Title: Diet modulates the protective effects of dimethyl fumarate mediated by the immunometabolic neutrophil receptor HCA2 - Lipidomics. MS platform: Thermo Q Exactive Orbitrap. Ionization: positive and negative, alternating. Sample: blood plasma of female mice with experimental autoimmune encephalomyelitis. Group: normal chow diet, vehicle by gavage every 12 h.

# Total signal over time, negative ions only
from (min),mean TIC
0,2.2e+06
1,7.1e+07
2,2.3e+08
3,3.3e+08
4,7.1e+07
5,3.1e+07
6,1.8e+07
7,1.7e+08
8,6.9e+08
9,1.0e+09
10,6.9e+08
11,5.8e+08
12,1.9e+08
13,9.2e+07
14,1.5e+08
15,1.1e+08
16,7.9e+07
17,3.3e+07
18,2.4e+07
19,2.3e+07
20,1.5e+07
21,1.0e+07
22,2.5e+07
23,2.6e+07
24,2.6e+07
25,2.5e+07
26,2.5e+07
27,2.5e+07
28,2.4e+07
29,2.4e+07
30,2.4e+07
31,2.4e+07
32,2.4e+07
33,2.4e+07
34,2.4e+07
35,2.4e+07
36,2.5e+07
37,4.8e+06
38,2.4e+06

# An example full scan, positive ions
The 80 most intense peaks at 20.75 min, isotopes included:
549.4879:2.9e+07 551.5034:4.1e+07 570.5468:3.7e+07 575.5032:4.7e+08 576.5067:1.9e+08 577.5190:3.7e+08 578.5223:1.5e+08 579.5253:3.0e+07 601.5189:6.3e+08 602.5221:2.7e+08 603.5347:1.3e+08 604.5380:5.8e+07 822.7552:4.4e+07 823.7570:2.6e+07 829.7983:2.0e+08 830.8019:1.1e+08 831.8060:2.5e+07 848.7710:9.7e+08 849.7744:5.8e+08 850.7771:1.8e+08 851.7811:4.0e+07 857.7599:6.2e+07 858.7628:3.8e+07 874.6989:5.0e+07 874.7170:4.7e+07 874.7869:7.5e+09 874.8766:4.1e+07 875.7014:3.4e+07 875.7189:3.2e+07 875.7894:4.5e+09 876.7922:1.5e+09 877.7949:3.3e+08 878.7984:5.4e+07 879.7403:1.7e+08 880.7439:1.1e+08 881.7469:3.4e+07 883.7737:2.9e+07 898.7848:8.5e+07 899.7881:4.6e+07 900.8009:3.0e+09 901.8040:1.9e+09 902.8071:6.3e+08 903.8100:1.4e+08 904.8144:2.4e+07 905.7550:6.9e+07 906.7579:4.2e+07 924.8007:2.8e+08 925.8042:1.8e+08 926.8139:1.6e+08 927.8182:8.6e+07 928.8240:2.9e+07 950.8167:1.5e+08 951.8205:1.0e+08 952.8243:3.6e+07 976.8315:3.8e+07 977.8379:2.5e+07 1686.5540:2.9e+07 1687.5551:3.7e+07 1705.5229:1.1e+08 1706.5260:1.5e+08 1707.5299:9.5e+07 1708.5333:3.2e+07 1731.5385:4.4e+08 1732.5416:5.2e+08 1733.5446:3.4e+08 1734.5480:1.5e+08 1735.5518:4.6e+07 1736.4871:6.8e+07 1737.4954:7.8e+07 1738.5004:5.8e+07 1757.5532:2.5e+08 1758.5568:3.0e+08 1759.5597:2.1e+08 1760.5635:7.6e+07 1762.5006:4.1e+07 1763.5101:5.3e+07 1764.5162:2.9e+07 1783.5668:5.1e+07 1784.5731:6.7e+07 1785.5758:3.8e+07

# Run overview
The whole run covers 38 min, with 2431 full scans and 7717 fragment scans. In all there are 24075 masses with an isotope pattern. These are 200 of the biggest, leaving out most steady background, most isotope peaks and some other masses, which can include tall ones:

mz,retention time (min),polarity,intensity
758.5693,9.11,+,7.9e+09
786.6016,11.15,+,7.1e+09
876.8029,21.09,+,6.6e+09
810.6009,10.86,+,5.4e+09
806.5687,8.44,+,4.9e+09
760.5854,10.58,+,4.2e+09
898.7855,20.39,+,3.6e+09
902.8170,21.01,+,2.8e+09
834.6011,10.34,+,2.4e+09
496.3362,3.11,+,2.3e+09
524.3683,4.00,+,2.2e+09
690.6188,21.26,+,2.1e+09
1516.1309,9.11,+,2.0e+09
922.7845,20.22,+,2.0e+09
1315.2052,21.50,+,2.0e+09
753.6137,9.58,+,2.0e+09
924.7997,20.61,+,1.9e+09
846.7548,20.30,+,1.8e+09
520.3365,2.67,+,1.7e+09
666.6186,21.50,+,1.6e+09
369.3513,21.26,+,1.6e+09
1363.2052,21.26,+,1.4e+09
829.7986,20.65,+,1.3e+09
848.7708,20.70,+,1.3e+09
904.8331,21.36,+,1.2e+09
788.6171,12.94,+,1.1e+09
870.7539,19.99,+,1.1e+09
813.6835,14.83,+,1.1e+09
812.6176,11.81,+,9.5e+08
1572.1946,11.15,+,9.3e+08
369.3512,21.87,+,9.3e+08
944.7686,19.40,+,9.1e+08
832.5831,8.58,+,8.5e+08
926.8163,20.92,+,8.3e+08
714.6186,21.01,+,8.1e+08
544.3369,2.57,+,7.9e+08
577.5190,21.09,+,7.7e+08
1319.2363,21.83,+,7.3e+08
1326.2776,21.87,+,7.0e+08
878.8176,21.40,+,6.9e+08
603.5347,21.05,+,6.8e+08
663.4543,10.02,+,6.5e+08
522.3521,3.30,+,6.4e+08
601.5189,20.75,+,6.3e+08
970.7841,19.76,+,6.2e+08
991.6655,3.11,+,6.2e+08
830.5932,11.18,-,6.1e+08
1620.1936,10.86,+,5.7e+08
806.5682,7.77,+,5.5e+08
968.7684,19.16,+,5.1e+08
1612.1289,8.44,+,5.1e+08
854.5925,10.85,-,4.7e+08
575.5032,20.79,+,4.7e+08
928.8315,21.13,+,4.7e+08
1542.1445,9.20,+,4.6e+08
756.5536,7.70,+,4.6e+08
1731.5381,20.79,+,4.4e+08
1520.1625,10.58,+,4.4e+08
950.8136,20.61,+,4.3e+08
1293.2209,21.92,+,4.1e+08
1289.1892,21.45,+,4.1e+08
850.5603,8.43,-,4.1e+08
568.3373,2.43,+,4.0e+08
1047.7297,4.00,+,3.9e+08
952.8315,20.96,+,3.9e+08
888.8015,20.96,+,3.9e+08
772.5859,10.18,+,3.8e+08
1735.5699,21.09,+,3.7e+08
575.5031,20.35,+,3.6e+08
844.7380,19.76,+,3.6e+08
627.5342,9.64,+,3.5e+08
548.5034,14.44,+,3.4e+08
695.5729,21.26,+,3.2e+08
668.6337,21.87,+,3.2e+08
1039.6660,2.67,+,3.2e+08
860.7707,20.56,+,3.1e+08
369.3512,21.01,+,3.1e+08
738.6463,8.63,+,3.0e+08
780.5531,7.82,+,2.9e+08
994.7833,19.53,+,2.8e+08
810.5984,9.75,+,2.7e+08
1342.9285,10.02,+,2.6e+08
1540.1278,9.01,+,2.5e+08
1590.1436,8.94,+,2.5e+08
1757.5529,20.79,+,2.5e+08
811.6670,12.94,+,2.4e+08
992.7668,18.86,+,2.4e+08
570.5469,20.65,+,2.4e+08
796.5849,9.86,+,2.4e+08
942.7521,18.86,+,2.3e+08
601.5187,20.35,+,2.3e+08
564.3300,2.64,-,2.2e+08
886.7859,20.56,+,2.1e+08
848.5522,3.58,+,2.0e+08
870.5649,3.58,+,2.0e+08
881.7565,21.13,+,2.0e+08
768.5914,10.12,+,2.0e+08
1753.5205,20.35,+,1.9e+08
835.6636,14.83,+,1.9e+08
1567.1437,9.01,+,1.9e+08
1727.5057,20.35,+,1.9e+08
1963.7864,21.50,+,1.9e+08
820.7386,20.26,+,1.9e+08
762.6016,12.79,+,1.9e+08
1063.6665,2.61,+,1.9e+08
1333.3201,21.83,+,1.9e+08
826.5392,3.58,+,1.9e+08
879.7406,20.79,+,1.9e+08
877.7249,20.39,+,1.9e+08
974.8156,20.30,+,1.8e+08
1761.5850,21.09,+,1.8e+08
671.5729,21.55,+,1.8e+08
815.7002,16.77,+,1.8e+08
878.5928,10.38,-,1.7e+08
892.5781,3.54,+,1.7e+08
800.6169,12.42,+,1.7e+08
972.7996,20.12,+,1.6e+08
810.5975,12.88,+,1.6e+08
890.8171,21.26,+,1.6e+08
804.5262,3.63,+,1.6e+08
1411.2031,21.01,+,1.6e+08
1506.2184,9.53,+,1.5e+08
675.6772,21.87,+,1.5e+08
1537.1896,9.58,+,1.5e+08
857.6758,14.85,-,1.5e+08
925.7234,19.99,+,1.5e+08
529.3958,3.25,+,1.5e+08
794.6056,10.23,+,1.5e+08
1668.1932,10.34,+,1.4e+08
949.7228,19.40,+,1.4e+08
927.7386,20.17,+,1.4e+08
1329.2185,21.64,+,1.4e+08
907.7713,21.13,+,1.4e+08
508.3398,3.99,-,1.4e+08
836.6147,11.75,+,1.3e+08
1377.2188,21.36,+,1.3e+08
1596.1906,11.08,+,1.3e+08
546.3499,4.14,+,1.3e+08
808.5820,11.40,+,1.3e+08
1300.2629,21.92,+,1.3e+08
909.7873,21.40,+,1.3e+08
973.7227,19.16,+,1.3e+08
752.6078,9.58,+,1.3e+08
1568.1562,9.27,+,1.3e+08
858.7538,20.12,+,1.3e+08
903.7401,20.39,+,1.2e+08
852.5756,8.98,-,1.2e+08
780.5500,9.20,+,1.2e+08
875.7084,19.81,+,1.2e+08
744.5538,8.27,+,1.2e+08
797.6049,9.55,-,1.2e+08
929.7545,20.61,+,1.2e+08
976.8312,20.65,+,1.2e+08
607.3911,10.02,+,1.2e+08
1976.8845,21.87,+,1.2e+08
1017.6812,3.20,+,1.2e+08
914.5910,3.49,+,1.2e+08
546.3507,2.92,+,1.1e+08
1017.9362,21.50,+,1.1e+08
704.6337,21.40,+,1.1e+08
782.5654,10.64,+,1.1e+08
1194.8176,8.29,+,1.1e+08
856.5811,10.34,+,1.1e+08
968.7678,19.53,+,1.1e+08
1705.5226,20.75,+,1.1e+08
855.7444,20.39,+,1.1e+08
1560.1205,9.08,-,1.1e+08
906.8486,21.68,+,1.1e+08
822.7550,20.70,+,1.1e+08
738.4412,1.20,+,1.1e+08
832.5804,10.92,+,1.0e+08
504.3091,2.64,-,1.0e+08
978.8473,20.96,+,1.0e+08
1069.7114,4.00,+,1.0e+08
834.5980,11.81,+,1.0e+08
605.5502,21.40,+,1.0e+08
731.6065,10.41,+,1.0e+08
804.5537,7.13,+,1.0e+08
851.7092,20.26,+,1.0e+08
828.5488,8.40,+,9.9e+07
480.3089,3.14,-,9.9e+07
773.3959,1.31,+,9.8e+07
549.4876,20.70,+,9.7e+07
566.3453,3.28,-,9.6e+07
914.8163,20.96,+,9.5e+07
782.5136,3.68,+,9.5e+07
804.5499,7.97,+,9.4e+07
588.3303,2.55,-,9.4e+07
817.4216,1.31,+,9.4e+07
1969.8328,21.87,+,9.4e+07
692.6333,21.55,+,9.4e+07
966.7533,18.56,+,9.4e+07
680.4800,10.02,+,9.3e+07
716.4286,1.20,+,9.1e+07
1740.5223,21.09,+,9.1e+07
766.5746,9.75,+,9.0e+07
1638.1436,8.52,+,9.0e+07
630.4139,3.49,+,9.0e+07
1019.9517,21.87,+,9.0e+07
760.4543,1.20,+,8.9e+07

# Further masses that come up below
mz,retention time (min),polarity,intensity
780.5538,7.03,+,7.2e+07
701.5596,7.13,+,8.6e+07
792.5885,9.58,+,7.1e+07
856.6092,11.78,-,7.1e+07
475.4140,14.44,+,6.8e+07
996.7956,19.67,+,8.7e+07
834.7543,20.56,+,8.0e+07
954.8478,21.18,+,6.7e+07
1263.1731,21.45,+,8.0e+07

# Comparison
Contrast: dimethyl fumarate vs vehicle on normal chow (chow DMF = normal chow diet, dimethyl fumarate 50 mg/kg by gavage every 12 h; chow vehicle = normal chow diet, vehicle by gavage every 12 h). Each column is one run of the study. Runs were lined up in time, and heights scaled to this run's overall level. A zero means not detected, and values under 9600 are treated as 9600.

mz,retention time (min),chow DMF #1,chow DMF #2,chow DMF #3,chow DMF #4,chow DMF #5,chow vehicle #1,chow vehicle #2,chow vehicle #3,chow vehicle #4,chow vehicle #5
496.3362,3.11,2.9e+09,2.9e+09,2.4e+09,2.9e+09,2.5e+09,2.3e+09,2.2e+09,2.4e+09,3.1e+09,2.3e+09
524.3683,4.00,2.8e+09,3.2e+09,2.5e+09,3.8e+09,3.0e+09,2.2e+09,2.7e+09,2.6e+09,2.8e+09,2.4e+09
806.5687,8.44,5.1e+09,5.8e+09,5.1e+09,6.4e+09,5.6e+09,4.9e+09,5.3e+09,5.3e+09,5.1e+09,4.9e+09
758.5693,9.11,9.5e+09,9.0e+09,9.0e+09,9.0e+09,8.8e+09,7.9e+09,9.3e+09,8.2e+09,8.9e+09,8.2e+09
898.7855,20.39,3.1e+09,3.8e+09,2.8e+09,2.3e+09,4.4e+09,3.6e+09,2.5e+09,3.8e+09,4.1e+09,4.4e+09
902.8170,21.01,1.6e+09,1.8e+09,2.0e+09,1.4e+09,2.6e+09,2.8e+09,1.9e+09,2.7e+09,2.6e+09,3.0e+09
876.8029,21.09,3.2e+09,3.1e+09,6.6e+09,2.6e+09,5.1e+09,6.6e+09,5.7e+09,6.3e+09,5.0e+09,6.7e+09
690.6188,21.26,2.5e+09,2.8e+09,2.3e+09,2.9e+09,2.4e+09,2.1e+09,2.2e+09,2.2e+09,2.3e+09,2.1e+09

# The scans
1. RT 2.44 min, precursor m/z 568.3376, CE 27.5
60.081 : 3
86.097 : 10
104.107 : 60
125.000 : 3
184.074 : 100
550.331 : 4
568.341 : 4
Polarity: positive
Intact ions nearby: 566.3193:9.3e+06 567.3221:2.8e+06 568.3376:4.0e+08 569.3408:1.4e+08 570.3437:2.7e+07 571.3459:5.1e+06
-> Lipid: LPC 22:6 (C30H50NO7P, [M+H]+).
Fragment ions:
  86.097 = C5H12N+
  104.107 = C5H14NO+
  184.074 = C5H15NO4P+
  568.341 = precursor

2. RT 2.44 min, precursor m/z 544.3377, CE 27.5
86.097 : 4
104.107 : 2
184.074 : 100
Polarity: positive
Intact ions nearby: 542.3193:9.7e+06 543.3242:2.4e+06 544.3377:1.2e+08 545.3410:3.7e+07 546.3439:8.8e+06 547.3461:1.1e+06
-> LPC 20:4, C28H50NO7P, [M+H]+; lysophosphatidylcholine by its class-specific fragments. Double-bond position and branching are not determined.
Fragment ions:
  86.097 = C5H12N+
  184.074 = C5H15NO4P+

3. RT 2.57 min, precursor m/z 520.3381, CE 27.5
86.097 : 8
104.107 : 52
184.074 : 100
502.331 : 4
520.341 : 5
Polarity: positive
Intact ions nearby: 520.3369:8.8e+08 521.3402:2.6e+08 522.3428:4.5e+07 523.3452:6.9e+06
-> Lipid: LPC 18:2 (C26H50NO7P, [M+H]+). The chain is known only by its carbons and double bonds.
Fragment ions:
  86.097 = C5H12N+
  104.107 = C5H14NO+
  184.074 = C5H15NO4P+
  502.331 = C26H49NO6P+ (H2O lost)
  520.341 = precursor

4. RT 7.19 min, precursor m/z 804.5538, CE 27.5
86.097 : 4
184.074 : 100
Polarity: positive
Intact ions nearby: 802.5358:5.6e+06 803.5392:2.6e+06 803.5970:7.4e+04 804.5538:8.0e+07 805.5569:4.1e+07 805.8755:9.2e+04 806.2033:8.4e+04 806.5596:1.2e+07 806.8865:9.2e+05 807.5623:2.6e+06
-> Lipid PC 38:7 (C46H78NO8P, [M+H]+); chains and positions are not fixed.
Fragment ions:
  86.097 = C5H12N+
  184.074 = C5H15NO4P+

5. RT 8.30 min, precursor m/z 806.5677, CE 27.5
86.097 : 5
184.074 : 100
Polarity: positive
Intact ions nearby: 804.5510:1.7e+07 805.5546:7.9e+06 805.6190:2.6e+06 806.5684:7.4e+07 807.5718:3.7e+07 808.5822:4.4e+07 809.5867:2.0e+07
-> Lipid PC 38:6 (C46H80NO8P, [M+H]+); chains and positions are not fixed.
Fragment ions:
  86.097 = C5H12N+
  184.074 = C5H15NO4P+

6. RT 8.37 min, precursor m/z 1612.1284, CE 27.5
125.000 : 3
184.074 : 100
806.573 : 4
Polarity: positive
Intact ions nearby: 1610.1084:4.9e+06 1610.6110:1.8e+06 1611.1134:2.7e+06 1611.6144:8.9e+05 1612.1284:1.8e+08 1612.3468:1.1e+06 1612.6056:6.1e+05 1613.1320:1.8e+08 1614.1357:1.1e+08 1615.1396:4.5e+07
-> Elutes with scan 5, and the two masses fit one molecule, C46H80NO8P, as [M+H]+ there and [2M+H]+ here. Lipid PC 38:6 (C46H80NO8P, [2M+H]+); chains and positions are not fixed. This ion alone may not settle the call.
Fragment ions:
  184.074 = C5H15NO4P+

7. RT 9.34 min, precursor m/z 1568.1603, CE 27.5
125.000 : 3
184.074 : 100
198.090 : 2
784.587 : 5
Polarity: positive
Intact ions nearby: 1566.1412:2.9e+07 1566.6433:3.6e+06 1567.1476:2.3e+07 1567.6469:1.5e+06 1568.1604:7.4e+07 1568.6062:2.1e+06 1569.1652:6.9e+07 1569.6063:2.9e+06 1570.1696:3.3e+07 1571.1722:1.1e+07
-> Lipid PC 36:3 (C44H82NO8P, [2M+H]+); chains and positions are not fixed. This ion alone may not settle the call.
Fragment ions:
  184.074 = C5H15NO4P+

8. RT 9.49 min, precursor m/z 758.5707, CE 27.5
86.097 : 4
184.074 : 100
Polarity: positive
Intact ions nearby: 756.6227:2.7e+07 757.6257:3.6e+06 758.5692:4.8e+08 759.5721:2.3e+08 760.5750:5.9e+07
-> Lipid PC 34:2 (C42H80NO8P, [M+H]+); chains and positions are not fixed.
Fragment ions:
  184.074 = C5H15NO4P+

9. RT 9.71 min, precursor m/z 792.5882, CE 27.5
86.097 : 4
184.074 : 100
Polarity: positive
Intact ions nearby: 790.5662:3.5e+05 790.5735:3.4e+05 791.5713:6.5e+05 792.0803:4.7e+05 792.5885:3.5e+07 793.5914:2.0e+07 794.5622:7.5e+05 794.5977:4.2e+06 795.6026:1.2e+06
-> Lipid PC O-38:6 (C46H82NO7P, [M+H]+); chains and positions are not fixed.
Fragment ions:
  86.097 = C5H12N+
  184.074 = C5H15NO4P+

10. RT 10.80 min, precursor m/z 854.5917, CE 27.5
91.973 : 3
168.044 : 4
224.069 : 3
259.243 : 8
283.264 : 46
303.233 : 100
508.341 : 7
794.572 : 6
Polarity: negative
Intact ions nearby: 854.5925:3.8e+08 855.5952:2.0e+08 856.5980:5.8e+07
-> [M+HCOO]- of PC 18:0_20:4, C46H84NO8P (rule-based lipid annotation).
Fragment ions:
  168.044 = C4H11NO4P-
  259.243 = C19H31-
  283.264 = C18H35O2-
  303.233 = C20H31O2-
  508.341 = C25H51NO7P-
  794.572 = C45H81NO8P- (C2H4O2 lost)

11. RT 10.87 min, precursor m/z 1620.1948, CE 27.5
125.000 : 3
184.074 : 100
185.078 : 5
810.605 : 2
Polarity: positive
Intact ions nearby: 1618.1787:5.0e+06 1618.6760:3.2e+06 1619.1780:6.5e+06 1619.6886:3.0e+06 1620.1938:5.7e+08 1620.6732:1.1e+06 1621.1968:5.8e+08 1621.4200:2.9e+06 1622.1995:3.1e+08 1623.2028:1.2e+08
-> Lipid PC 38:4 (C46H84NO8P, [2M+H]+); chains and positions are not fixed. This ion alone may not settle the call.
Fragment ions:
  184.074 = C5H15NO4P+

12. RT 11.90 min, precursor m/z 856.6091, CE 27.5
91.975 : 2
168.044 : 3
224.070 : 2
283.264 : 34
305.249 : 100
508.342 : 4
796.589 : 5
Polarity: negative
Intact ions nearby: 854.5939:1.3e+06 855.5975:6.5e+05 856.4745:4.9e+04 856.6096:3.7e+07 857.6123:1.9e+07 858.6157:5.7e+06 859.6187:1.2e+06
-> [M+HCOO]- of PC 18:0_20:3, C46H86NO8P (rule-based lipid annotation).
Fragment ions:
  283.264 = C18H35O2-
  305.249 = C20H33O2-
  508.342 = C25H51NO7P-
  796.589 = C45H83NO8P- (C2H4O2 lost)

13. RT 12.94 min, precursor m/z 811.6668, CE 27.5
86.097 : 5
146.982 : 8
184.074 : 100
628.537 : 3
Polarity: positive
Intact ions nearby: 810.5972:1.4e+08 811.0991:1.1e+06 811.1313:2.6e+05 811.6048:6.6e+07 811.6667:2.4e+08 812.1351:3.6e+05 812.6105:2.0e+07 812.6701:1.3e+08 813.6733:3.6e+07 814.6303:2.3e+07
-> Lipid SM 42:3;O2 (C47H91N2O6P, [M+H]+); chains and positions are not fixed.
Fragment ions:
  86.097 = C5H12N+
  184.074 = C5H15NO4P+

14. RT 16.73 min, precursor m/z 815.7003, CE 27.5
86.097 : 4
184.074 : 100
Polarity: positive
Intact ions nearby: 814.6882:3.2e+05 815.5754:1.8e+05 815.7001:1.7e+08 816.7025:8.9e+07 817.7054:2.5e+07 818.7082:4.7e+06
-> Lipid SM 42:1;O2 (C47H95N2O6P, [M+H]+); chains and positions are not fixed.
Fragment ions:
  184.074 = C5H15NO4P+

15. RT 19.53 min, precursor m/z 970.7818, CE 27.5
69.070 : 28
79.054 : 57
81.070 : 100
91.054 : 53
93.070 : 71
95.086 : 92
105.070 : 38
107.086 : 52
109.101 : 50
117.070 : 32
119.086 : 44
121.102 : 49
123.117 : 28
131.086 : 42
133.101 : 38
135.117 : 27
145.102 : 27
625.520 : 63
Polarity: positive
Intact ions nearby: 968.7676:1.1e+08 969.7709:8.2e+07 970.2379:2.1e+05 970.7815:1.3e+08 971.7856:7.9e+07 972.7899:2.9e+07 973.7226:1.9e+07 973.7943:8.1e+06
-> Level 3: TG 60:11 | C63H100O6 | [M+NH4]+.
Fragment ions:
  69.070 = C5H9+
  79.054 = C6H7+
  81.070 = C6H9+
  91.054 = C7H7+
  93.070 = C7H9+
  95.086 = C7H11+
  105.070 = C8H9+
  107.086 = C8H11+
  109.101 = C8H13+
  117.070 = C9H9+
  119.086 = C9H11+
  121.102 = C9H13+
  123.117 = C9H15+
  131.086 = C10H11+
  133.101 = C10H13+
  135.117 = C10H15+
  145.102 = C11H13+
  625.520 = C41H69O4+

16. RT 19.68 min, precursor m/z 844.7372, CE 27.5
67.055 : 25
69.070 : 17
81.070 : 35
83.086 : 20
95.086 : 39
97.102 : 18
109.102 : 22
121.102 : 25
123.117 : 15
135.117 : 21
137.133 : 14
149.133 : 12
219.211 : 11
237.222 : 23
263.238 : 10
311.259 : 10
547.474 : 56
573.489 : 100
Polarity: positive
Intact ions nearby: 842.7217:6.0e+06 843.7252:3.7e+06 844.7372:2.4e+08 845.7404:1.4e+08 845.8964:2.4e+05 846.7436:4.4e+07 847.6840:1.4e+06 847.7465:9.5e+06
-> triacylglycerol; TG 50:4; C53H94O6; [M+NH4]+. Only the total of carbons and double bonds is known.
Fragment ions:
  67.055 = C5H7+
  69.070 = C5H9+
  81.070 = C6H9+
  83.086 = C6H11+
  95.086 = C7H11+
  97.102 = C7H13+
  109.102 = C8H13+
  121.102 = C9H13+
  123.117 = C9H15+
  135.117 = C10H15+
  137.133 = C10H17+
  149.133 = C11H17+
  219.211 = C16H27+
  237.222 = C16H29O+
  263.238 = C18H31O+
  311.259 = C19H35O3+
  547.474 = C35H63O4+
  573.489 = C37H65O4+

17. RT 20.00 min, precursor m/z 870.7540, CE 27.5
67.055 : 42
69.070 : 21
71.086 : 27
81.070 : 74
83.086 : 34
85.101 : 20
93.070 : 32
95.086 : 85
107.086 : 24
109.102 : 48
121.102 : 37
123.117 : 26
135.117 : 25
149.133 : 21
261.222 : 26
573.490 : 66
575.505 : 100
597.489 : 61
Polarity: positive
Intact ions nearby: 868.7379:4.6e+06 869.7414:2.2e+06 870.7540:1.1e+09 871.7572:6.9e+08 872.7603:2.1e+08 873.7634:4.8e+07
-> triacylglycerol; TG 52:5; C55H96O6; [M+NH4]+. Only the total of carbons and double bonds is known.
Fragment ions:
  67.055 = C5H7+
  69.070 = C5H9+
  71.086 = C5H11+
  81.070 = C6H9+
  83.086 = C6H11+
  85.101 = C6H13+
  93.070 = C7H9+
  95.086 = C7H11+
  107.086 = C8H11+
  109.102 = C8H13+
  121.102 = C9H13+
  123.117 = C9H15+
  135.117 = C10H15+
  149.133 = C11H17+
  261.222 = C18H29O+
  573.490 = C37H65O4+
  575.505 = C37H67O4+
  597.489 = C39H65O4+

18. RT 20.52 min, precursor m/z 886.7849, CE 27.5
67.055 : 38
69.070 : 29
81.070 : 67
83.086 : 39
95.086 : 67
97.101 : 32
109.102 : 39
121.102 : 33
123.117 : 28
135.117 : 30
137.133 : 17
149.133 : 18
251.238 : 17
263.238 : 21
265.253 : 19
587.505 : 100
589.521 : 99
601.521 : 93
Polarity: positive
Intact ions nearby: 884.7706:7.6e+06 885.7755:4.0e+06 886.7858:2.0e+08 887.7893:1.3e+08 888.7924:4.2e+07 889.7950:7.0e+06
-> Level 3: TG 53:4 | C56H100O6 | [M+NH4]+.
Fragment ions:
  67.055 = C5H7+
  69.070 = C5H9+
  81.070 = C6H9+
  83.086 = C6H11+
  95.086 = C7H11+
  97.101 = C7H13+
  109.102 = C8H13+
  121.102 = C9H13+
  123.117 = C9H15+
  135.117 = C10H15+
  137.133 = C10H17+
  149.133 = C11H17+
  251.238 = C17H31O+
  263.238 = C18H31O+
  265.253 = C18H33O+
  587.505 = C38H67O4+
  589.521 = C38H69O4+
  601.521 = C39H69O4+

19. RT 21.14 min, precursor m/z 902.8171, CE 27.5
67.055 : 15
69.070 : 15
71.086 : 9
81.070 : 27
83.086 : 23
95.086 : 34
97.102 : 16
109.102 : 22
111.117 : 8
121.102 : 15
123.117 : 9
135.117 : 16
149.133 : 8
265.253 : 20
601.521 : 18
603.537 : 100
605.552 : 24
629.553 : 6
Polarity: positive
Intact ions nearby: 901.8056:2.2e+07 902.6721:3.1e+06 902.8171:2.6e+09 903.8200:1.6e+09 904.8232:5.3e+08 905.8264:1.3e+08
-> Lipid: TG 54:3 (C57H104O6, [M+NH4]+). Only the total of carbons and double bonds is known.
Fragment ions:
  67.055 = C5H7+
  69.070 = C5H9+
  71.086 = C5H11+
  81.070 = C6H9+
  83.086 = C6H11+
  95.086 = C7H11+
  97.102 = C7H13+
  109.102 = C8H13+
  111.117 = C8H15+
  121.102 = C9H13+
  123.117 = C9H15+
  135.117 = C10H15+
  149.133 = C11H17+
  265.253 = C18H33O+
  601.521 = C39H69O4+
  603.537 = C39H71O4+
  605.552 = C39H73O4+
  629.553 = C41H73O4+

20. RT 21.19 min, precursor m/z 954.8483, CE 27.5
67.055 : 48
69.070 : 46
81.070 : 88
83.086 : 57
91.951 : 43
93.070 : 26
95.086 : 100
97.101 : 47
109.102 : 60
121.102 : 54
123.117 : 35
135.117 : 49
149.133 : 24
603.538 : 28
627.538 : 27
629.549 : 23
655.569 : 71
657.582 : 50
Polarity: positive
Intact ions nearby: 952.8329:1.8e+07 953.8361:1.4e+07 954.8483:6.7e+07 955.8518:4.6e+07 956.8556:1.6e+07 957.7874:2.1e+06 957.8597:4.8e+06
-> triacylglycerol; TG 58:5; C61H108O6; [M+NH4]+.
Fragment ions:
  67.055 = C5H7+
  69.070 = C5H9+
  81.070 = C6H9+
  83.086 = C6H11+
  93.070 = C7H9+
  95.086 = C7H11+
  97.101 = C7H13+
  109.102 = C8H13+
  121.102 = C9H13+
  123.117 = C9H15+
  135.117 = C10H15+
  149.133 = C11H17+
  603.538 = C39H71O4+
  627.538 = C41H71O4+
  629.549 = C41H73O4+
  655.569 = C43H75O4+
  657.582 = C43H77O4+

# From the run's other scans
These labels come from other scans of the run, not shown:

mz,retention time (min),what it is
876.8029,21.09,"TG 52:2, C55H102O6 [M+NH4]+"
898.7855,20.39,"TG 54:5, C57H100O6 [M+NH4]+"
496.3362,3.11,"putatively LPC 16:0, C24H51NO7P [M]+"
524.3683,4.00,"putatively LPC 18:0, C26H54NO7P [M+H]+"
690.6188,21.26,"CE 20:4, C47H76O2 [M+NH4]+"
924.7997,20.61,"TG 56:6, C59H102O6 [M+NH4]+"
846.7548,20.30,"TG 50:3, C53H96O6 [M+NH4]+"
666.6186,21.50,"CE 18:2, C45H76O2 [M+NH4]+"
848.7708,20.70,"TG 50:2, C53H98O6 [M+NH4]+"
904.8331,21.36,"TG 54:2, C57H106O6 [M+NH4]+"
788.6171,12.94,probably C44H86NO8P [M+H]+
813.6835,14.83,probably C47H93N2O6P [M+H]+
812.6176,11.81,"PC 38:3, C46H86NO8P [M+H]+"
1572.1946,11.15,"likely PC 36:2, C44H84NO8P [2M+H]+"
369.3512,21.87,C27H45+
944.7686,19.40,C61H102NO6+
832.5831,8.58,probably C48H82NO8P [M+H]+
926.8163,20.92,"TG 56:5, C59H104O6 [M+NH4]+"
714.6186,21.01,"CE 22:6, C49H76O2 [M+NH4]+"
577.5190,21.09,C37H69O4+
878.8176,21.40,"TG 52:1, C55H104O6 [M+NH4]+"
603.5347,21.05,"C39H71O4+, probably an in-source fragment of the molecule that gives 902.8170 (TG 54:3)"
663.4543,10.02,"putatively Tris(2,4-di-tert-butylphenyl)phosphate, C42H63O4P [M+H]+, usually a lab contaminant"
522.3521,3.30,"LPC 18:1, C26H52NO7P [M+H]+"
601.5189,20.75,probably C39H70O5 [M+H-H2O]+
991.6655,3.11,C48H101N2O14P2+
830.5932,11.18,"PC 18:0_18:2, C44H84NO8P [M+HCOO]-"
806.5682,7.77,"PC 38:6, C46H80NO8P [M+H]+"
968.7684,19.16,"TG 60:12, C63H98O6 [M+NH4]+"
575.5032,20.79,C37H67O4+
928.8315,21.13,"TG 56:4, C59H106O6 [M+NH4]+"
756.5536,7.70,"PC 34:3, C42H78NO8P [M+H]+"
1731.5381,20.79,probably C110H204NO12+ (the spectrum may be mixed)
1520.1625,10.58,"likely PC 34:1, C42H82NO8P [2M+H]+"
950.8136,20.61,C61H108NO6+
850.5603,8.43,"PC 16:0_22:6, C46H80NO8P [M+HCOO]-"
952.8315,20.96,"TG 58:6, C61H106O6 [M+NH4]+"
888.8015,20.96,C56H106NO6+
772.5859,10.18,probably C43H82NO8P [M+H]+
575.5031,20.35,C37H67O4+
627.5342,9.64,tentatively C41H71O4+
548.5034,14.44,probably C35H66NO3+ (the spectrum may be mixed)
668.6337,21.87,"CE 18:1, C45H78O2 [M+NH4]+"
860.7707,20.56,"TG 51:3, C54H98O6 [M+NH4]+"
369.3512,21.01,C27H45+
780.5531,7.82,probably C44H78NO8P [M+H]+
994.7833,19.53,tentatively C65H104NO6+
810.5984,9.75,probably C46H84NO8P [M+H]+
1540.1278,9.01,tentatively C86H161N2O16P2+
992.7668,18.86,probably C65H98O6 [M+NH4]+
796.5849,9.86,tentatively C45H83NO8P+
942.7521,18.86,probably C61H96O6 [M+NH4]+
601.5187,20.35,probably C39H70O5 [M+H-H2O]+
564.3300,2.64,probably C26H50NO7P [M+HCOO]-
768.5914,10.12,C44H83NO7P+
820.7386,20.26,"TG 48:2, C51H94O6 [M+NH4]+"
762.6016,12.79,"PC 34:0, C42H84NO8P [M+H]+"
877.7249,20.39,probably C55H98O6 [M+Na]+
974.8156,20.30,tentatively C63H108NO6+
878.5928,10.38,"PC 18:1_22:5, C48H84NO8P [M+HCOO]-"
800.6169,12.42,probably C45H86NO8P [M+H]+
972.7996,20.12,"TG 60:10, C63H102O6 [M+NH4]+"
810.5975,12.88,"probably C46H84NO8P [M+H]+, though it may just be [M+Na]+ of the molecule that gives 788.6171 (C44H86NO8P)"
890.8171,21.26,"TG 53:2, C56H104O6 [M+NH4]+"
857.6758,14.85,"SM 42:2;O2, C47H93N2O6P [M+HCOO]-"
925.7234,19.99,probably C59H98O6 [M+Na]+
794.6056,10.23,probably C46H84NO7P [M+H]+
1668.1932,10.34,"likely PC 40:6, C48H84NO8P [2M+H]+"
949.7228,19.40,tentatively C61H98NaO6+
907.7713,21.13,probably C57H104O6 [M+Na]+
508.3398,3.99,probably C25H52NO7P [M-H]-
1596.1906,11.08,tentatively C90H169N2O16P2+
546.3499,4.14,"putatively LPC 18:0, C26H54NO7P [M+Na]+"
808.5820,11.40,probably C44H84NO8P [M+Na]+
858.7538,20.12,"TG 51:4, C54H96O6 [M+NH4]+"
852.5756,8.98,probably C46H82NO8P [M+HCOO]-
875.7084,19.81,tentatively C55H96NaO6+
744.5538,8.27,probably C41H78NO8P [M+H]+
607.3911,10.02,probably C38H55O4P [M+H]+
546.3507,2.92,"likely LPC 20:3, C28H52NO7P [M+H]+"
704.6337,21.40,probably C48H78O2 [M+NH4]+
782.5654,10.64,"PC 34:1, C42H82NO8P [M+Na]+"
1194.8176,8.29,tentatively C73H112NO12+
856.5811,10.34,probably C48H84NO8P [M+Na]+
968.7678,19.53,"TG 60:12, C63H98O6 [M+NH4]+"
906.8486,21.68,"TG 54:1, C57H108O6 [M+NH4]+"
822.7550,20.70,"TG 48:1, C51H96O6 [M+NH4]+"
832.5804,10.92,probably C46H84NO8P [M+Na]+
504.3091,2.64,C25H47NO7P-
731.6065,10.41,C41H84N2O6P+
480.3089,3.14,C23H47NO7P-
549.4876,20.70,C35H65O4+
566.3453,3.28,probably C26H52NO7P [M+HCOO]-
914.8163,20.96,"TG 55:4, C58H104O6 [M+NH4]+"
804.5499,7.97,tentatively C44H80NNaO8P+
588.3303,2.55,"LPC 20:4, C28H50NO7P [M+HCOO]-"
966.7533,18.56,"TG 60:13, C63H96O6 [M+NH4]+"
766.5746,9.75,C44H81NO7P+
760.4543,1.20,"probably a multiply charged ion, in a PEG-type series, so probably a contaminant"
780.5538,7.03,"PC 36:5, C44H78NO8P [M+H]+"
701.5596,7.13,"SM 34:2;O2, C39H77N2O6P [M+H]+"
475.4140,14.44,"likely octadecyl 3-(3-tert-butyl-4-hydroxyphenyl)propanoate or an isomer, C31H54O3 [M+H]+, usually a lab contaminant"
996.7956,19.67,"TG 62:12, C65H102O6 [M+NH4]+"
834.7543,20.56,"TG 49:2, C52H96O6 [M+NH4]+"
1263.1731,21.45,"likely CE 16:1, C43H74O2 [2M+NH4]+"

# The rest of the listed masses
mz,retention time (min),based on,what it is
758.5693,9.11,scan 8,"PC 34:2, C42H80NO8P [M+H]+"
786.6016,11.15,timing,probably [M+H]+ of the molecule that gives 1572.1946 (likely PC 36:2)
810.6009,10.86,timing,probably [M+H]+ of the molecule that gives 1620.1936 (likely PC 38:4)
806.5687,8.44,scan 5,"PC 38:6, C46H80NO8P [M+H]+"
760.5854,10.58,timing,probably [M+H]+ of the molecule that gives 782.5654 (PC 34:1)
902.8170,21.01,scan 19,"TG 54:3, C57H104O6 [M+NH4]+"
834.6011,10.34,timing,probably [M+H]+ of the molecule that gives 1668.1932 (likely PC 40:6)
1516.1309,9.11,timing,probably [2M+H]+ of the molecule that gives 758.5693 (PC 34:2)
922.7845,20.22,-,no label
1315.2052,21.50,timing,probably [2M+NH4]+ of the molecule that gives 666.6186 (CE 18:2)
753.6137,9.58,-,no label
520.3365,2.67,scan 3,"LPC 18:2, C26H50NO7P [M+H]+"
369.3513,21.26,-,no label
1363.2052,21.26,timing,probably [2M+NH4]+ of the molecule that gives 690.6188 (CE 20:4)
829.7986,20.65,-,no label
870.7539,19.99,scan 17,"TG 52:5, C55H96O6 [M+NH4]+"
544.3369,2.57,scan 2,"LPC 20:4, C28H50NO7P [M+H]+"
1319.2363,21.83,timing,probably [2M+NH4]+ of the molecule that gives 668.6337 (CE 18:1)
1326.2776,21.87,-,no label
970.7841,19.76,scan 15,"TG 60:11, C63H100O6 [M+NH4]+"
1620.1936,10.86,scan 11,"likely PC 38:4, C46H84NO8P [2M+H]+"
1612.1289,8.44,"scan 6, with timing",probably [2M+H]+ of the molecule that gives 806.5687 (PC 38:6)
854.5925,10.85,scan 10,"PC 18:0_20:4, C46H84NO8P [M+HCOO]-"
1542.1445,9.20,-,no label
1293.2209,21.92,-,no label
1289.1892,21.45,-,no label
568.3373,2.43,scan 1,"LPC 22:6, C30H50NO7P [M+H]+"
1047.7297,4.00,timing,probably [2M+H]+ of the molecule that gives 524.3683 (putatively LPC 18:0)
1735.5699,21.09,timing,probably [2M+NH4]+ of the molecule that gives 876.8029 (TG 52:2)
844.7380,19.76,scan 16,"TG 50:4, C53H94O6 [M+NH4]+"
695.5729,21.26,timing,probably [M+Na]+ of the molecule that gives 690.6188 (CE 20:4)
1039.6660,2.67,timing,probably [2M+H]+ of the molecule that gives 520.3365 (LPC 18:2)
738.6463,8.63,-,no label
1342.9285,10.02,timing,"probably [2M+NH4]+ of the molecule that gives 663.4543 (putatively Tris(2,4-di-tert-butylphenyl)phosphate), usually a lab contaminant"
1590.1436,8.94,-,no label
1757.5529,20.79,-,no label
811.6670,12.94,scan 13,"SM 42:3;O2, C47H91N2O6P [M+H]+"
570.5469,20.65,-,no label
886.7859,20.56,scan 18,"TG 53:4, C56H100O6 [M+NH4]+"
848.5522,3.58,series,"probably a PEG-type polymer or detergent, one of a series 44.026 Da apart in neutral mass"
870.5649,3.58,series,"probably a PEG-type polymer or detergent, one of a series 44.026 Da apart in neutral mass"
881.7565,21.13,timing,probably [M+Na]+ of the molecule that gives 876.8029 (TG 52:2)
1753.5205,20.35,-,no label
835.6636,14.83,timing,probably [M+Na]+ of the molecule that gives 813.6835 (C47H93N2O6P)
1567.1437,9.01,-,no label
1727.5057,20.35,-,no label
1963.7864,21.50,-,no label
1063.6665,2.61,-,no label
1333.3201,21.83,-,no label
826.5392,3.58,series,"probably a PEG-type polymer or detergent, one of a series 44.026 Da apart in neutral mass"
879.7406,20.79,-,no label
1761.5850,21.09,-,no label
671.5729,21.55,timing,probably [M+Na]+ of the molecule that gives 666.6186 (CE 18:2)
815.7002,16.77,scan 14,"SM 42:1;O2, C47H95N2O6P [M+H]+"
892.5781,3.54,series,"probably a PEG-type polymer or detergent, one of a series 44.026 Da apart in neutral mass"
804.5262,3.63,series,"probably a PEG-type polymer or detergent, one of a series 44.026 Da apart in neutral mass"
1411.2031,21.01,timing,probably [2M+NH4]+ of the molecule that gives 714.6186 (CE 22:6)
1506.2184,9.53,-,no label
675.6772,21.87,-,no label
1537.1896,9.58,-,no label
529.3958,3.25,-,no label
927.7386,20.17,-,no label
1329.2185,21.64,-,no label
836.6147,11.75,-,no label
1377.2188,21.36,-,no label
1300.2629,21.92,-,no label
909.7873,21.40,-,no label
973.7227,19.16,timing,probably [M+Na]+ of the molecule that gives 968.7684 (TG 60:12)
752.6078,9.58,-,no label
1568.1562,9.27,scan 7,"likely PC 36:3, C44H82NO8P [2M+H]+"
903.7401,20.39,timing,probably [M+Na]+ of the molecule that gives 898.7855 (TG 54:5)
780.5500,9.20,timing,probably [M+Na]+ of the molecule that gives 758.5693 (PC 34:2)
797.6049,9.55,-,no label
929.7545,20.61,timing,probably [M+Na]+ of the molecule that gives 924.7997 (TG 56:6)
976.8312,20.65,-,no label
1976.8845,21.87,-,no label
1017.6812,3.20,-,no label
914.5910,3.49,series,"probably a PEG-type polymer or detergent, one of a series 44.026 Da apart in neutral mass"
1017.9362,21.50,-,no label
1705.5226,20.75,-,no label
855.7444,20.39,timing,probably [M+H]+ of the molecule that gives 877.7249 (C55H98O6)
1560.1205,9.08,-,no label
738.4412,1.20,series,"probably a PEG-type polymer or detergent, one of a series 44.026 Da apart in neutral mass"
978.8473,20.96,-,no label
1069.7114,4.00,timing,probably [2M+Na]+ of the molecule that gives 524.3683 (putatively LPC 18:0)
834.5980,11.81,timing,probably [M+Na]+ of the molecule that gives 812.6176 (PC 38:3)
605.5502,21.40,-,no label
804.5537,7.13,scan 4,"PC 38:7, C46H78NO8P [M+H]+"
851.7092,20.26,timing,probably [M+Na]+ of the molecule that gives 846.7548 (TG 50:3)
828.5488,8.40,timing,probably [M+Na]+ of the molecule that gives 806.5687 (PC 38:6)
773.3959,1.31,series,"probably a PEG-type polymer or detergent, one of a series 44.026 Da apart in neutral mass"
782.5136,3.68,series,"probably a PEG-type polymer or detergent, one of a series 44.026 Da apart in neutral mass"
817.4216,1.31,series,"probably a PEG-type polymer or detergent, one of a series 44.026 Da apart in neutral mass"
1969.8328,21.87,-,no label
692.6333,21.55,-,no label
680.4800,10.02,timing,"probably [M+NH4]+ of the molecule that gives 663.4543 (putatively Tris(2,4-di-tert-butylphenyl)phosphate), usually a lab contaminant"
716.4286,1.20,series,"probably a PEG-type polymer or detergent, one of a series 44.026 Da apart in neutral mass"
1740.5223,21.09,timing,probably [2M+Na]+ of the molecule that gives 876.8029 (TG 52:2)
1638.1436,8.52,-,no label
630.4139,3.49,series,"probably a PEG-type polymer or detergent, one of a series 44.026 Da apart in neutral mass"
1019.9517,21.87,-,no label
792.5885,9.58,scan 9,"PC O-38:6, C46H82NO7P [M+H]+"
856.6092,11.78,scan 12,"PC 18:0_20:3, C46H86NO8P [M+HCOO]-"
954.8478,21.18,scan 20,"TG 58:5, C61H108O6 [M+NH4]+"

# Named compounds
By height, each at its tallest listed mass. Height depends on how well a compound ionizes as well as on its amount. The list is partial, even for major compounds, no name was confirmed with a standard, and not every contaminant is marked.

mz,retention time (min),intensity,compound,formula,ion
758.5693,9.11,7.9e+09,PC 34:2,C42H80NO8P,[M+H]+
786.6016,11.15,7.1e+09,likely PC 36:2,C44H84NO8P,probably [M+H]+
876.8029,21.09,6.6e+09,TG 52:2,C55H102O6,[M+NH4]+
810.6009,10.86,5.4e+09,likely PC 38:4,C46H84NO8P,probably [M+H]+
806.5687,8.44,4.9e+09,PC 38:6,C46H80NO8P,[M+H]+
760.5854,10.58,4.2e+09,PC 34:1,C42H82NO8P,probably [M+H]+
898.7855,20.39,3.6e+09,TG 54:5,C57H100O6,[M+NH4]+
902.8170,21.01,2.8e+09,TG 54:3,C57H104O6,[M+NH4]+
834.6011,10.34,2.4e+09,likely PC 40:6,C48H84NO8P,probably [M+H]+
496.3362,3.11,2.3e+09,putatively LPC 16:0,C24H51NO7P,[M]+
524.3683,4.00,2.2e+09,putatively LPC 18:0,C26H54NO7P,[M+H]+
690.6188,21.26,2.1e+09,CE 20:4,C47H76O2,[M+NH4]+
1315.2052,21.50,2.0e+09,CE 18:2,C45H76O2,probably [2M+NH4]+
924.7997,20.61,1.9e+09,TG 56:6,C59H102O6,[M+NH4]+
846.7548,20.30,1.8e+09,TG 50:3,C53H96O6,[M+NH4]+
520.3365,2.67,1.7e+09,LPC 18:2,C26H50NO7P,[M+H]+
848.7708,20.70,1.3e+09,TG 50:2,C53H98O6,[M+NH4]+
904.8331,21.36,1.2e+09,TG 54:2,C57H106O6,[M+NH4]+
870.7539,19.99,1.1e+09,TG 52:5,C55H96O6,[M+NH4]+
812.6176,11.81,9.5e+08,PC 38:3,C46H86NO8P,[M+H]+
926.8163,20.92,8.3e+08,TG 56:5,C59H104O6,[M+NH4]+
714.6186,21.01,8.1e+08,CE 22:6,C49H76O2,[M+NH4]+
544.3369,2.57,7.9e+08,LPC 20:4,C28H50NO7P,[M+H]+
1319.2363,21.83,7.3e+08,CE 18:1,C45H78O2,probably [2M+NH4]+
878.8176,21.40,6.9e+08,TG 52:1,C55H104O6,[M+NH4]+
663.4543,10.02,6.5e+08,"putatively Tris(2,4-di-tert-butylphenyl)phosphate, usually a lab contaminant",C42H63O4P,[M+H]+
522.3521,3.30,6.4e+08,LPC 18:1,C26H52NO7P,[M+H]+
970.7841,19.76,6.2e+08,TG 60:11,C63H100O6,[M+NH4]+
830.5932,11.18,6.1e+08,PC 18:0_18:2,C44H84NO8P,[M+HCOO]-
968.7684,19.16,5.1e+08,TG 60:12,C63H98O6,[M+NH4]+
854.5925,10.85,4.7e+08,PC 18:0_20:4,C46H84NO8P,[M+HCOO]-
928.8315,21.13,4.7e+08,TG 56:4,C59H106O6,[M+NH4]+
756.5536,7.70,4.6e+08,PC 34:3,C42H78NO8P,[M+H]+
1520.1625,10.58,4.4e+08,likely PC 34:1,C42H82NO8P,[2M+H]+
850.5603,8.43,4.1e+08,PC 16:0_22:6,C46H80NO8P,[M+HCOO]-
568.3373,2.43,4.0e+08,LPC 22:6,C30H50NO7P,[M+H]+
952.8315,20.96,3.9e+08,TG 58:6,C61H106O6,[M+NH4]+
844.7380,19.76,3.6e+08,TG 50:4,C53H94O6,[M+NH4]+
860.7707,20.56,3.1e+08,TG 51:3,C54H98O6,[M+NH4]+
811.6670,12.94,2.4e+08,SM 42:3;O2,C47H91N2O6P,[M+H]+
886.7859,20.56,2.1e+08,TG 53:4,C56H100O6,[M+NH4]+
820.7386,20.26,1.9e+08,TG 48:2,C51H94O6,[M+NH4]+
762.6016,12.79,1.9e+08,PC 34:0,C42H84NO8P,[M+H]+
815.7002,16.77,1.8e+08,SM 42:1;O2,C47H95N2O6P,[M+H]+
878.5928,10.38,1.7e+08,PC 18:1_22:5,C48H84NO8P,[M+HCOO]-
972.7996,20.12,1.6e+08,TG 60:10,C63H102O6,[M+NH4]+
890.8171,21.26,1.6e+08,TG 53:2,C56H104O6,[M+NH4]+
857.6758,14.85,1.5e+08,SM 42:2;O2,C47H93N2O6P,[M+HCOO]-
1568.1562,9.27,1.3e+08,likely PC 36:3,C44H82NO8P,[2M+H]+
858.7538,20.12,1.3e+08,TG 51:4,C54H96O6,[M+NH4]+
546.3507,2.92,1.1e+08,likely LPC 20:3,C28H52NO7P,[M+H]+
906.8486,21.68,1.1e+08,TG 54:1,C57H108O6,[M+NH4]+
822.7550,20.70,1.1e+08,TG 48:1,C51H96O6,[M+NH4]+
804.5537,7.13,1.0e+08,PC 38:7,C46H78NO8P,[M+H]+
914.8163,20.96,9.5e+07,TG 55:4,C58H104O6,[M+NH4]+
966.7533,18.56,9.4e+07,TG 60:13,C63H96O6,[M+NH4]+
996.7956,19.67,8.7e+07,TG 62:12,C65H102O6,[M+NH4]+
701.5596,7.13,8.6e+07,SM 34:2;O2,C39H77N2O6P,[M+H]+
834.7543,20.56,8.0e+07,TG 49:2,C52H96O6,[M+NH4]+
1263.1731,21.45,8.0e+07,likely CE 16:1,C43H74O2,[2M+NH4]+
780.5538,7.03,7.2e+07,PC 36:5,C44H78NO8P,[M+H]+
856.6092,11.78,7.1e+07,PC 18:0_20:3,C46H86NO8P,[M+HCOO]-
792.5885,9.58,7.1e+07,PC O-38:6,C46H82NO7P,[M+H]+
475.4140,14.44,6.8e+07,"likely octadecyl 3-(3-tert-butyl-4-hydroxyphenyl)propanoate or an isomer, usually a lab contaminant",C31H54O3,[M+H]+
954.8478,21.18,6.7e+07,TG 58:5,C61H108O6,[M+NH4]+

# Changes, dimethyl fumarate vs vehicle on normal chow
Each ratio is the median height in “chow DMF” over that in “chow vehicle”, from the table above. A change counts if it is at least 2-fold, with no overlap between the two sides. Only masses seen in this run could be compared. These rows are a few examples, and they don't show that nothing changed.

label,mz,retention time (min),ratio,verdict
"putatively LPC 16:0, C24H51NO7P [M]+",496.3362,3.11,1.3,no clear change
"putatively LPC 18:0, C26H54NO7P [M+H]+",524.3683,4.00,1.2,no clear change
"CE 20:4, C47H76O2 [M+NH4]+",690.6188,21.26,1.1,no clear change
"PC 38:6, C46H80NO8P [M+H]+",806.5687,8.44,1.1,no clear change
"PC 34:2, C42H80NO8P [M+H]+",758.5693,9.11,1.1,no clear change
"TG 54:5, C57H100O6 [M+NH4]+",898.7855,20.39,0.82,no clear change
"TG 54:3, C57H104O6 [M+NH4]+",902.8170,21.01,0.667,no clear change
"TG 52:2, C55H102O6 [M+NH4]+",876.8029,21.09,0.51,no clear change

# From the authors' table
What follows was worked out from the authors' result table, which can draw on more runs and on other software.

Title: Plasma lipids of female mice with EAE on chow, high-fiber or lauric acid-rich diets, treated with dimethyl fumarate or vehicle [1-207 of 415]

Female mice were fed normal chow, a high-fiber diet or a lauric acid-rich (30% fat) diet for two weeks. Experimental autoimmune encephalomyelitis, a mouse model of multiple sclerosis, was then induced by immunization with MOG35-55 peptide in complete Freund's adjuvant plus pertussis toxin. The mice received dimethyl fumarate (50 mg/kg) or vehicle by gavage every 12 hours until day 28, and plasma was collected 20 minutes after the final dose. Dimethyl fumarate is a prodrug of monomethyl fumarate, which activates the receptor HCA2 on neutrophils and the Nrf2 antioxidant pathway.

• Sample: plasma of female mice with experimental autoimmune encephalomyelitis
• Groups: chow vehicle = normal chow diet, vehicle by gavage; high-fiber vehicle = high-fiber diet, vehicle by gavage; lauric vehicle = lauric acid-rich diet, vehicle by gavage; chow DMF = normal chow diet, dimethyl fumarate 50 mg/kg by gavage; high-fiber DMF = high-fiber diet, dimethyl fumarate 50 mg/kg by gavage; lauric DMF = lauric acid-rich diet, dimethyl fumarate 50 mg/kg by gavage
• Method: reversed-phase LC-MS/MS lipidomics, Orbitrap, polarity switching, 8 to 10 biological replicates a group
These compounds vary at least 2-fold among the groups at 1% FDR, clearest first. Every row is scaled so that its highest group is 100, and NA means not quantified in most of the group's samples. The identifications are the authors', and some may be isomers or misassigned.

Metabolite	chow vehicle	high-fiber vehicle	lauric vehicle	chow DMF	high-fiber DMF	lauric DMF
TG 36:0	<1	<1	100	<1	<1	76
TG 38:0	<1	<1	100	<1	<1	71
LPC 12:0	<1	<1	100	<1	<1	80
TG 34:0	<1	<1	100	<1	<1	82
PC 26:0	<1	<1	100	<1	<1	72
PC 12:0_12:0	<1	<1	100	<1	<1	67
TG 62:14	100	3	<1	66	6	<1
TG 40:0	<1	<1	100	<1	<1	90
TG 42:0	<1	<1	100	<1	<1	87
TG 58:12	100	1	<1	81	1	<1
PC 28:0	<1	1	100	<1	1	76
TG 39:0	<1	<1	100	<1	<1	72
PC 28:1	<1	<1	100	<1	<1	65
PE 30:0	<1	1	100	<1	<1	77
TG 46:6	<1	<1	100	<1	<1	87
TG 64:14	100	4	<1	82	6	<1
PC 32:4	<1	4	100	<1	4	63
SM 30:1;O2	<1	4	89	<1	4	100
TG 32:0	<1	<1	100	<1	<1	72
SM 30:2;O2	<1	4	75	<1	4	100
TG 62:13	100	19	<1	80	19	<1
TG 64:13	100	35	<1	95	32	<1
TG 48:6	<1	<1	100	<1	<1	98
TG 37:0	<1	<1	100	<1	<1	68
TG 44:0	<1	1	100	<1	1	90
SM 30:0;O2	<1	3	99	<1	3	100
TG 58:10	60	89	<1	58	100	<1
PC 30:2	<1	8	100	<1	7	60
HexCer 18:0;O3/14:0;O	<1	2	100	<1	1	91
TG 38:1	<1	<1	100	<1	<1	76
TG 44:1	<1	1	100	<1	1	79
TG 64:16	100	<1	5	84	<1	3
PC 27:0	<1	1	100	<1	1	65
SM 28:1;O2	1	6	100	<1	5	77
PI 16:0_20:3	2	<1	90	2	2	100
PI 12:0_16:0	1	<1	100	1	1	60
SM 29:1;O2	1	7	84	1	7	100
TG 35:0	1	1	100	1	1	70
PC 30:1	1	3	100	2	3	87
PI 18:0_20:3	3	1	80	2	2	100
SM 28:0;O2	1	1	100	1	2	80
PI 16:0_14:1	1	2	100	2	2	63
PI 18:0_20:2	2	1	100	2	2	87
TG 42:1	<1	2	100	<1	3	64
HexCer 18:0;O3/12:0;O	2	2	100	2	2	74
HexCer 18:1;O2/14:0	2	6	100	2	7	85
PC 26:1	2	2	100	2	2	78
TG O-46:0	2	2	100	2	2	46
PC 29:1	2	2	100	2	2	44
TG 41:1	<1	<1	100	<1	<1	78
LNAPE 22:2	2	5	100	3	5	77
PC 22:0	2	2	100	2	2	79
Cer 18:0;O3/14:0;O	2	2	100	3	2	94
TG 42:2	<1	5	100	<1	3	65
TG 46:0	2	3	100	2	3	91
PC O-28:0	3	4	100	3	4	83
TG 43:0	3	2	100	2	2	52
TG 46:1	<1	3	100	<1	3	81
PI 14:0_16:0	3	5	100	3	5	60
PI 14:0_20:4	3	7	100	3	8	95
PI 32:1	5	3	100	5	3	88
TG 40:2	<1	7	100	<1	8	74
TG 18:2_18:3_18:3	72	7	<1	100	19	<1
CE 14:0	3	3	100	3	3	91
SM 32:0;O2	3	9	93	3	9	100
PC 29:0	3	5	100	3	5	76
TG 46:5	<1	4	100	<1	3	75
SE 28:1/22:6	87	15	3	100	18	3
Cer 18:1;O2/14:0	4	4	100	4	4	95
SM 31:1;O2	4	14	80	5	14	100
PC 28:2	2	4	100	2	3	56
PC 16:0_20:3	4	6	100	5	6	78
SE 28:1/20:4	77	49	4	100	50	8
CAR 12:0	4	3	100	2	2	57
PC 30:0	4	8	100	4	8	75
PC O-26:0	4	4	100	4	5	74
PC 34:6	3	5	100	3	4	99
PI 18:0_22:5	4	23	70	5	27	100
PI 18:1_20:3	3	2	81	3	4	100
PE 14:0_20:4	4	5	100	4	5	99
PG 14:0_16:0	5	6	100	5	6	96
TG O-48:1	3	4	100	4	3	62
LNAPE 32:0	5	10	100	5	10	80
SM 32:1;O2	5	18	82	7	17	100
PS 38:6	6	4	100	7	3	85
PC 20:4_22:5	6	74	88	6	83	100
SM 32:2;O2	6	14	71	7	15	100
LNAPE 28:0	3	3	100	3	3	70
LPC 14:0	6	9	100	7	10	98
PC 20:0_20:3	5	6	100	6	6	76
TG 41:0	3	2	100	2	2	90
PI 14:0_18:2	5	11	100	4	9	74
PC O-36:6	6	4	44	5	8	100
PC 20:2_22:5	5	84	42	6	100	37
PC 34:4	7	24	100	8	26	94
TG 64:12	82	91	7	100	72	4
PI 34:1	10	7	100	10	7	93
PC 32:1	7	7	100	8	8	80
LPC 14:1	5	8	100	7	7	81
TG 48:1	3	4	100	4	4	76
PC 40:5	8	91	88	8	100	94
PE 32:1	5	4	100	5	5	95
CE 24:3	5	14	90	6	11	100
TG 40:3	2	4	100	2	2	66
LPC 10:0	4	4	100	5	4	61
PC 32:2	8	19	100	10	19	66
TG O-56:4	73	65	6	100	47	4
LPI 20:3	5	4	84	5	5	100
LNAPE 42:5	8	76	67	8	100	69
TG O-48:0	5	5	100	5	4	47
TG 44:2	<1	12	100	<1	14	51
PC 18:0_22:3	10	13	100	11	15	89
PC O-30:0	12	15	92	10	16	100
PE 32:2	7	7	100	6	7	63
PE 40:5	6	71	59	7	100	59
PE 16:0_22:5	9	74	58	10	100	66
PC 18:0_18:1	12	17	100	13	16	88
TG 56:9	97	46	3	100	61	2
PC 32:3	6	12	100	5	13	49
TG 56:10	100	13	3	89	14	2
PE 16:1_18:1	10	6	100	10	8	100
PC 22:5_22:6	6	22	75	7	34	100
PC 31:1	9	7	100	10	8	82
PC 18:1_22:5	11	75	93	13	100	97
PC 38:1	13	13	100	14	16	77
LNAPE 16:1/N-18:0	12	10	100	12	11	99
CE 20:5	100	6	47	77	8	78
TG 64:11	39	99	8	43	100	6
LNAPE 34:2	12	19	100	11	19	79
PC 16:0_22:5	14	84	57	15	100	73
PE 30:1	8	10	100	8	10	59
TG 45:1	5	5	100	4	7	69
TG 62:10	33	100	11	43	86	6
TG 62:11	65	94	10	83	100	5
TG 60:10	63	96	11	76	100	9
CE 24:4	29	100	7	29	84	9
TG O-22:1_18:1_18:2	76	67	9	100	53	8
LPC 22:3	8	12	100	8	13	87
TG 44:3	4	7	100	5	3	75
TG 47:5	8	7	100	9	6	65
PC O-16:1_22:5	12	100	24	11	100	32
PE O-18:3_18:2	100	39	7	94	47	7
PC 16:0_22:4	9	44	100	13	56	96
TG 43:1	4	4	100	3	3	69
PC 38:2	12	15	100	11	16	78
TG 47:1	8	7	100	8	6	68
PC O-34:4	10	41	76	12	37	100
CE 24:5	100	66	10	71	53	15
PC 41:5	10	77	38	12	100	36
PG 14:0_18:1	10	17	100	12	20	63
PE O-16:1_20:3	9	9	100	11	9	85
Cer 18:0;O3/22:1	16	15	100	16	15	98
TG 46:3	4	51	100	3	44	88
PC 44:12	41	7	72	47	14	100
SL 17:0;O/16:1;O	60	4	73	52	7	100
PC 19:1_20:4	13	81	26	16	100	32
PC O-18:2_20:4	48	100	12	42	98	13
LNAPE 18:1/N-20:0	16	19	93	15	20	100
Cer 18:0;O3/23:0;O	31	17	94	27	16	100
ST 28:2;O;S	45	99	13	57	100	18
PI 18:1_18:1	13	13	96	13	17	100
PC O-18:1_22:5	15	100	71	11	91	86
PI 18:0_18:1	12	13	100	14	14	88
SE 28:2/20:4	41	79	9	38	100	11
LNAPE 20:1/N-20:0	15	13	100	12	14	67
TG 41:2	6	14	100	7	12	89
PC O-44:8	100	47	10	71	51	11
PC O-18:0_20:3	19	14	100	16	15	87
PC 33:1	31	19	100	33	20	100
PC O-16:0_20:3	12	15	100	12	16	99
HexCer 18:0;O3/23:0	32	19	100	26	17	94
PC 37:1	16	16	100	18	19	79
PC 35:1	26	23	95	28	26	100
Cer 18:0;O2/23:0	17	11	100	22	10	59
Cer 18:0;O3/24:1;O	31	20	100	22	17	86
HexCer 18:1;O2/22:1	17	16	100	18	16	95
LPC 20:3/0:0	21	15	100	22	17	98
PE O-19:0_18:2	100	61	21	89	70	20
TG 64:10	25	100	16	29	85	10
PC 18:1_18:1	14	20	100	17	19	87
PI 18:2_18:2	62	80	13	63	100	15
LPE 22:5	14	79	81	13	100	94
HexCer 18:0;O3/16:0	32	24	97	27	18	100
TG 57:8	98	35	12	100	36	11
PG 18:1_18:1	9	22	82	9	22	100
ST 28:1;O;S	80	49	15	100	47	22
LPI 18:1	11	13	100	12	15	83
PG 20:4_22:5	13	85	46	10	100	69
PC 39:1	21	11	100	20	20	81
Cer 18:0;O3/16:0;O	29	27	100	24	20	95
CAR 14:0	23	14	100	12	13	89
PC O-42:8	100	51	13	90	59	16
PC 20:4_24:4	31	92	13	31	100	26
TG 12:0_16:0_22:6	6	12	100	6	11	75
NAPE 22:5_18:0	13	83	51	12	100	68
TG 18:2_18:2_23:0	51	64	7	100	45	4
Cer 18:0;O3/24:0;O	33	27	100	23	22	87
PC 38:3	29	30	99	30	32	100
PC O-40:9	100	42	16	99	57	15
PC 39:3	29	18	100	35	24	94
SM 32:1;O3	22	31	94	24	35	100
PC O-32:2	20	71	90	20	63	100
TG 52:6	100	68	13	84	65	10
PC 34:5	13	32	100	15	25	70
TG 50:2	34	21	100	31	19	74
LPC 17:1	31	16	97	29	21	100
PC 42:2	23	30	100	26	31	83

Saturated triglycerides and phospholipids with short total chain lengths, such as TG 36:0, TG 34:0, LPC 12:0 and PC 12:0_12:0, are high in both lauric acid-diet groups and near zero on the other diets, which fits dietary lauric acid (12:0) being built into plasma lipids. Highly polyunsaturated triglycerides such as TG 62:14, TG 58:12 and TG 64:14 are instead highest on normal chow and low or near zero on the two defined diets, probably because the diets differ in long-chain polyunsaturated fat. Within each diet, the profiles of dimethyl fumarate-treated and vehicle-treated mice are broadly similar for these lipids.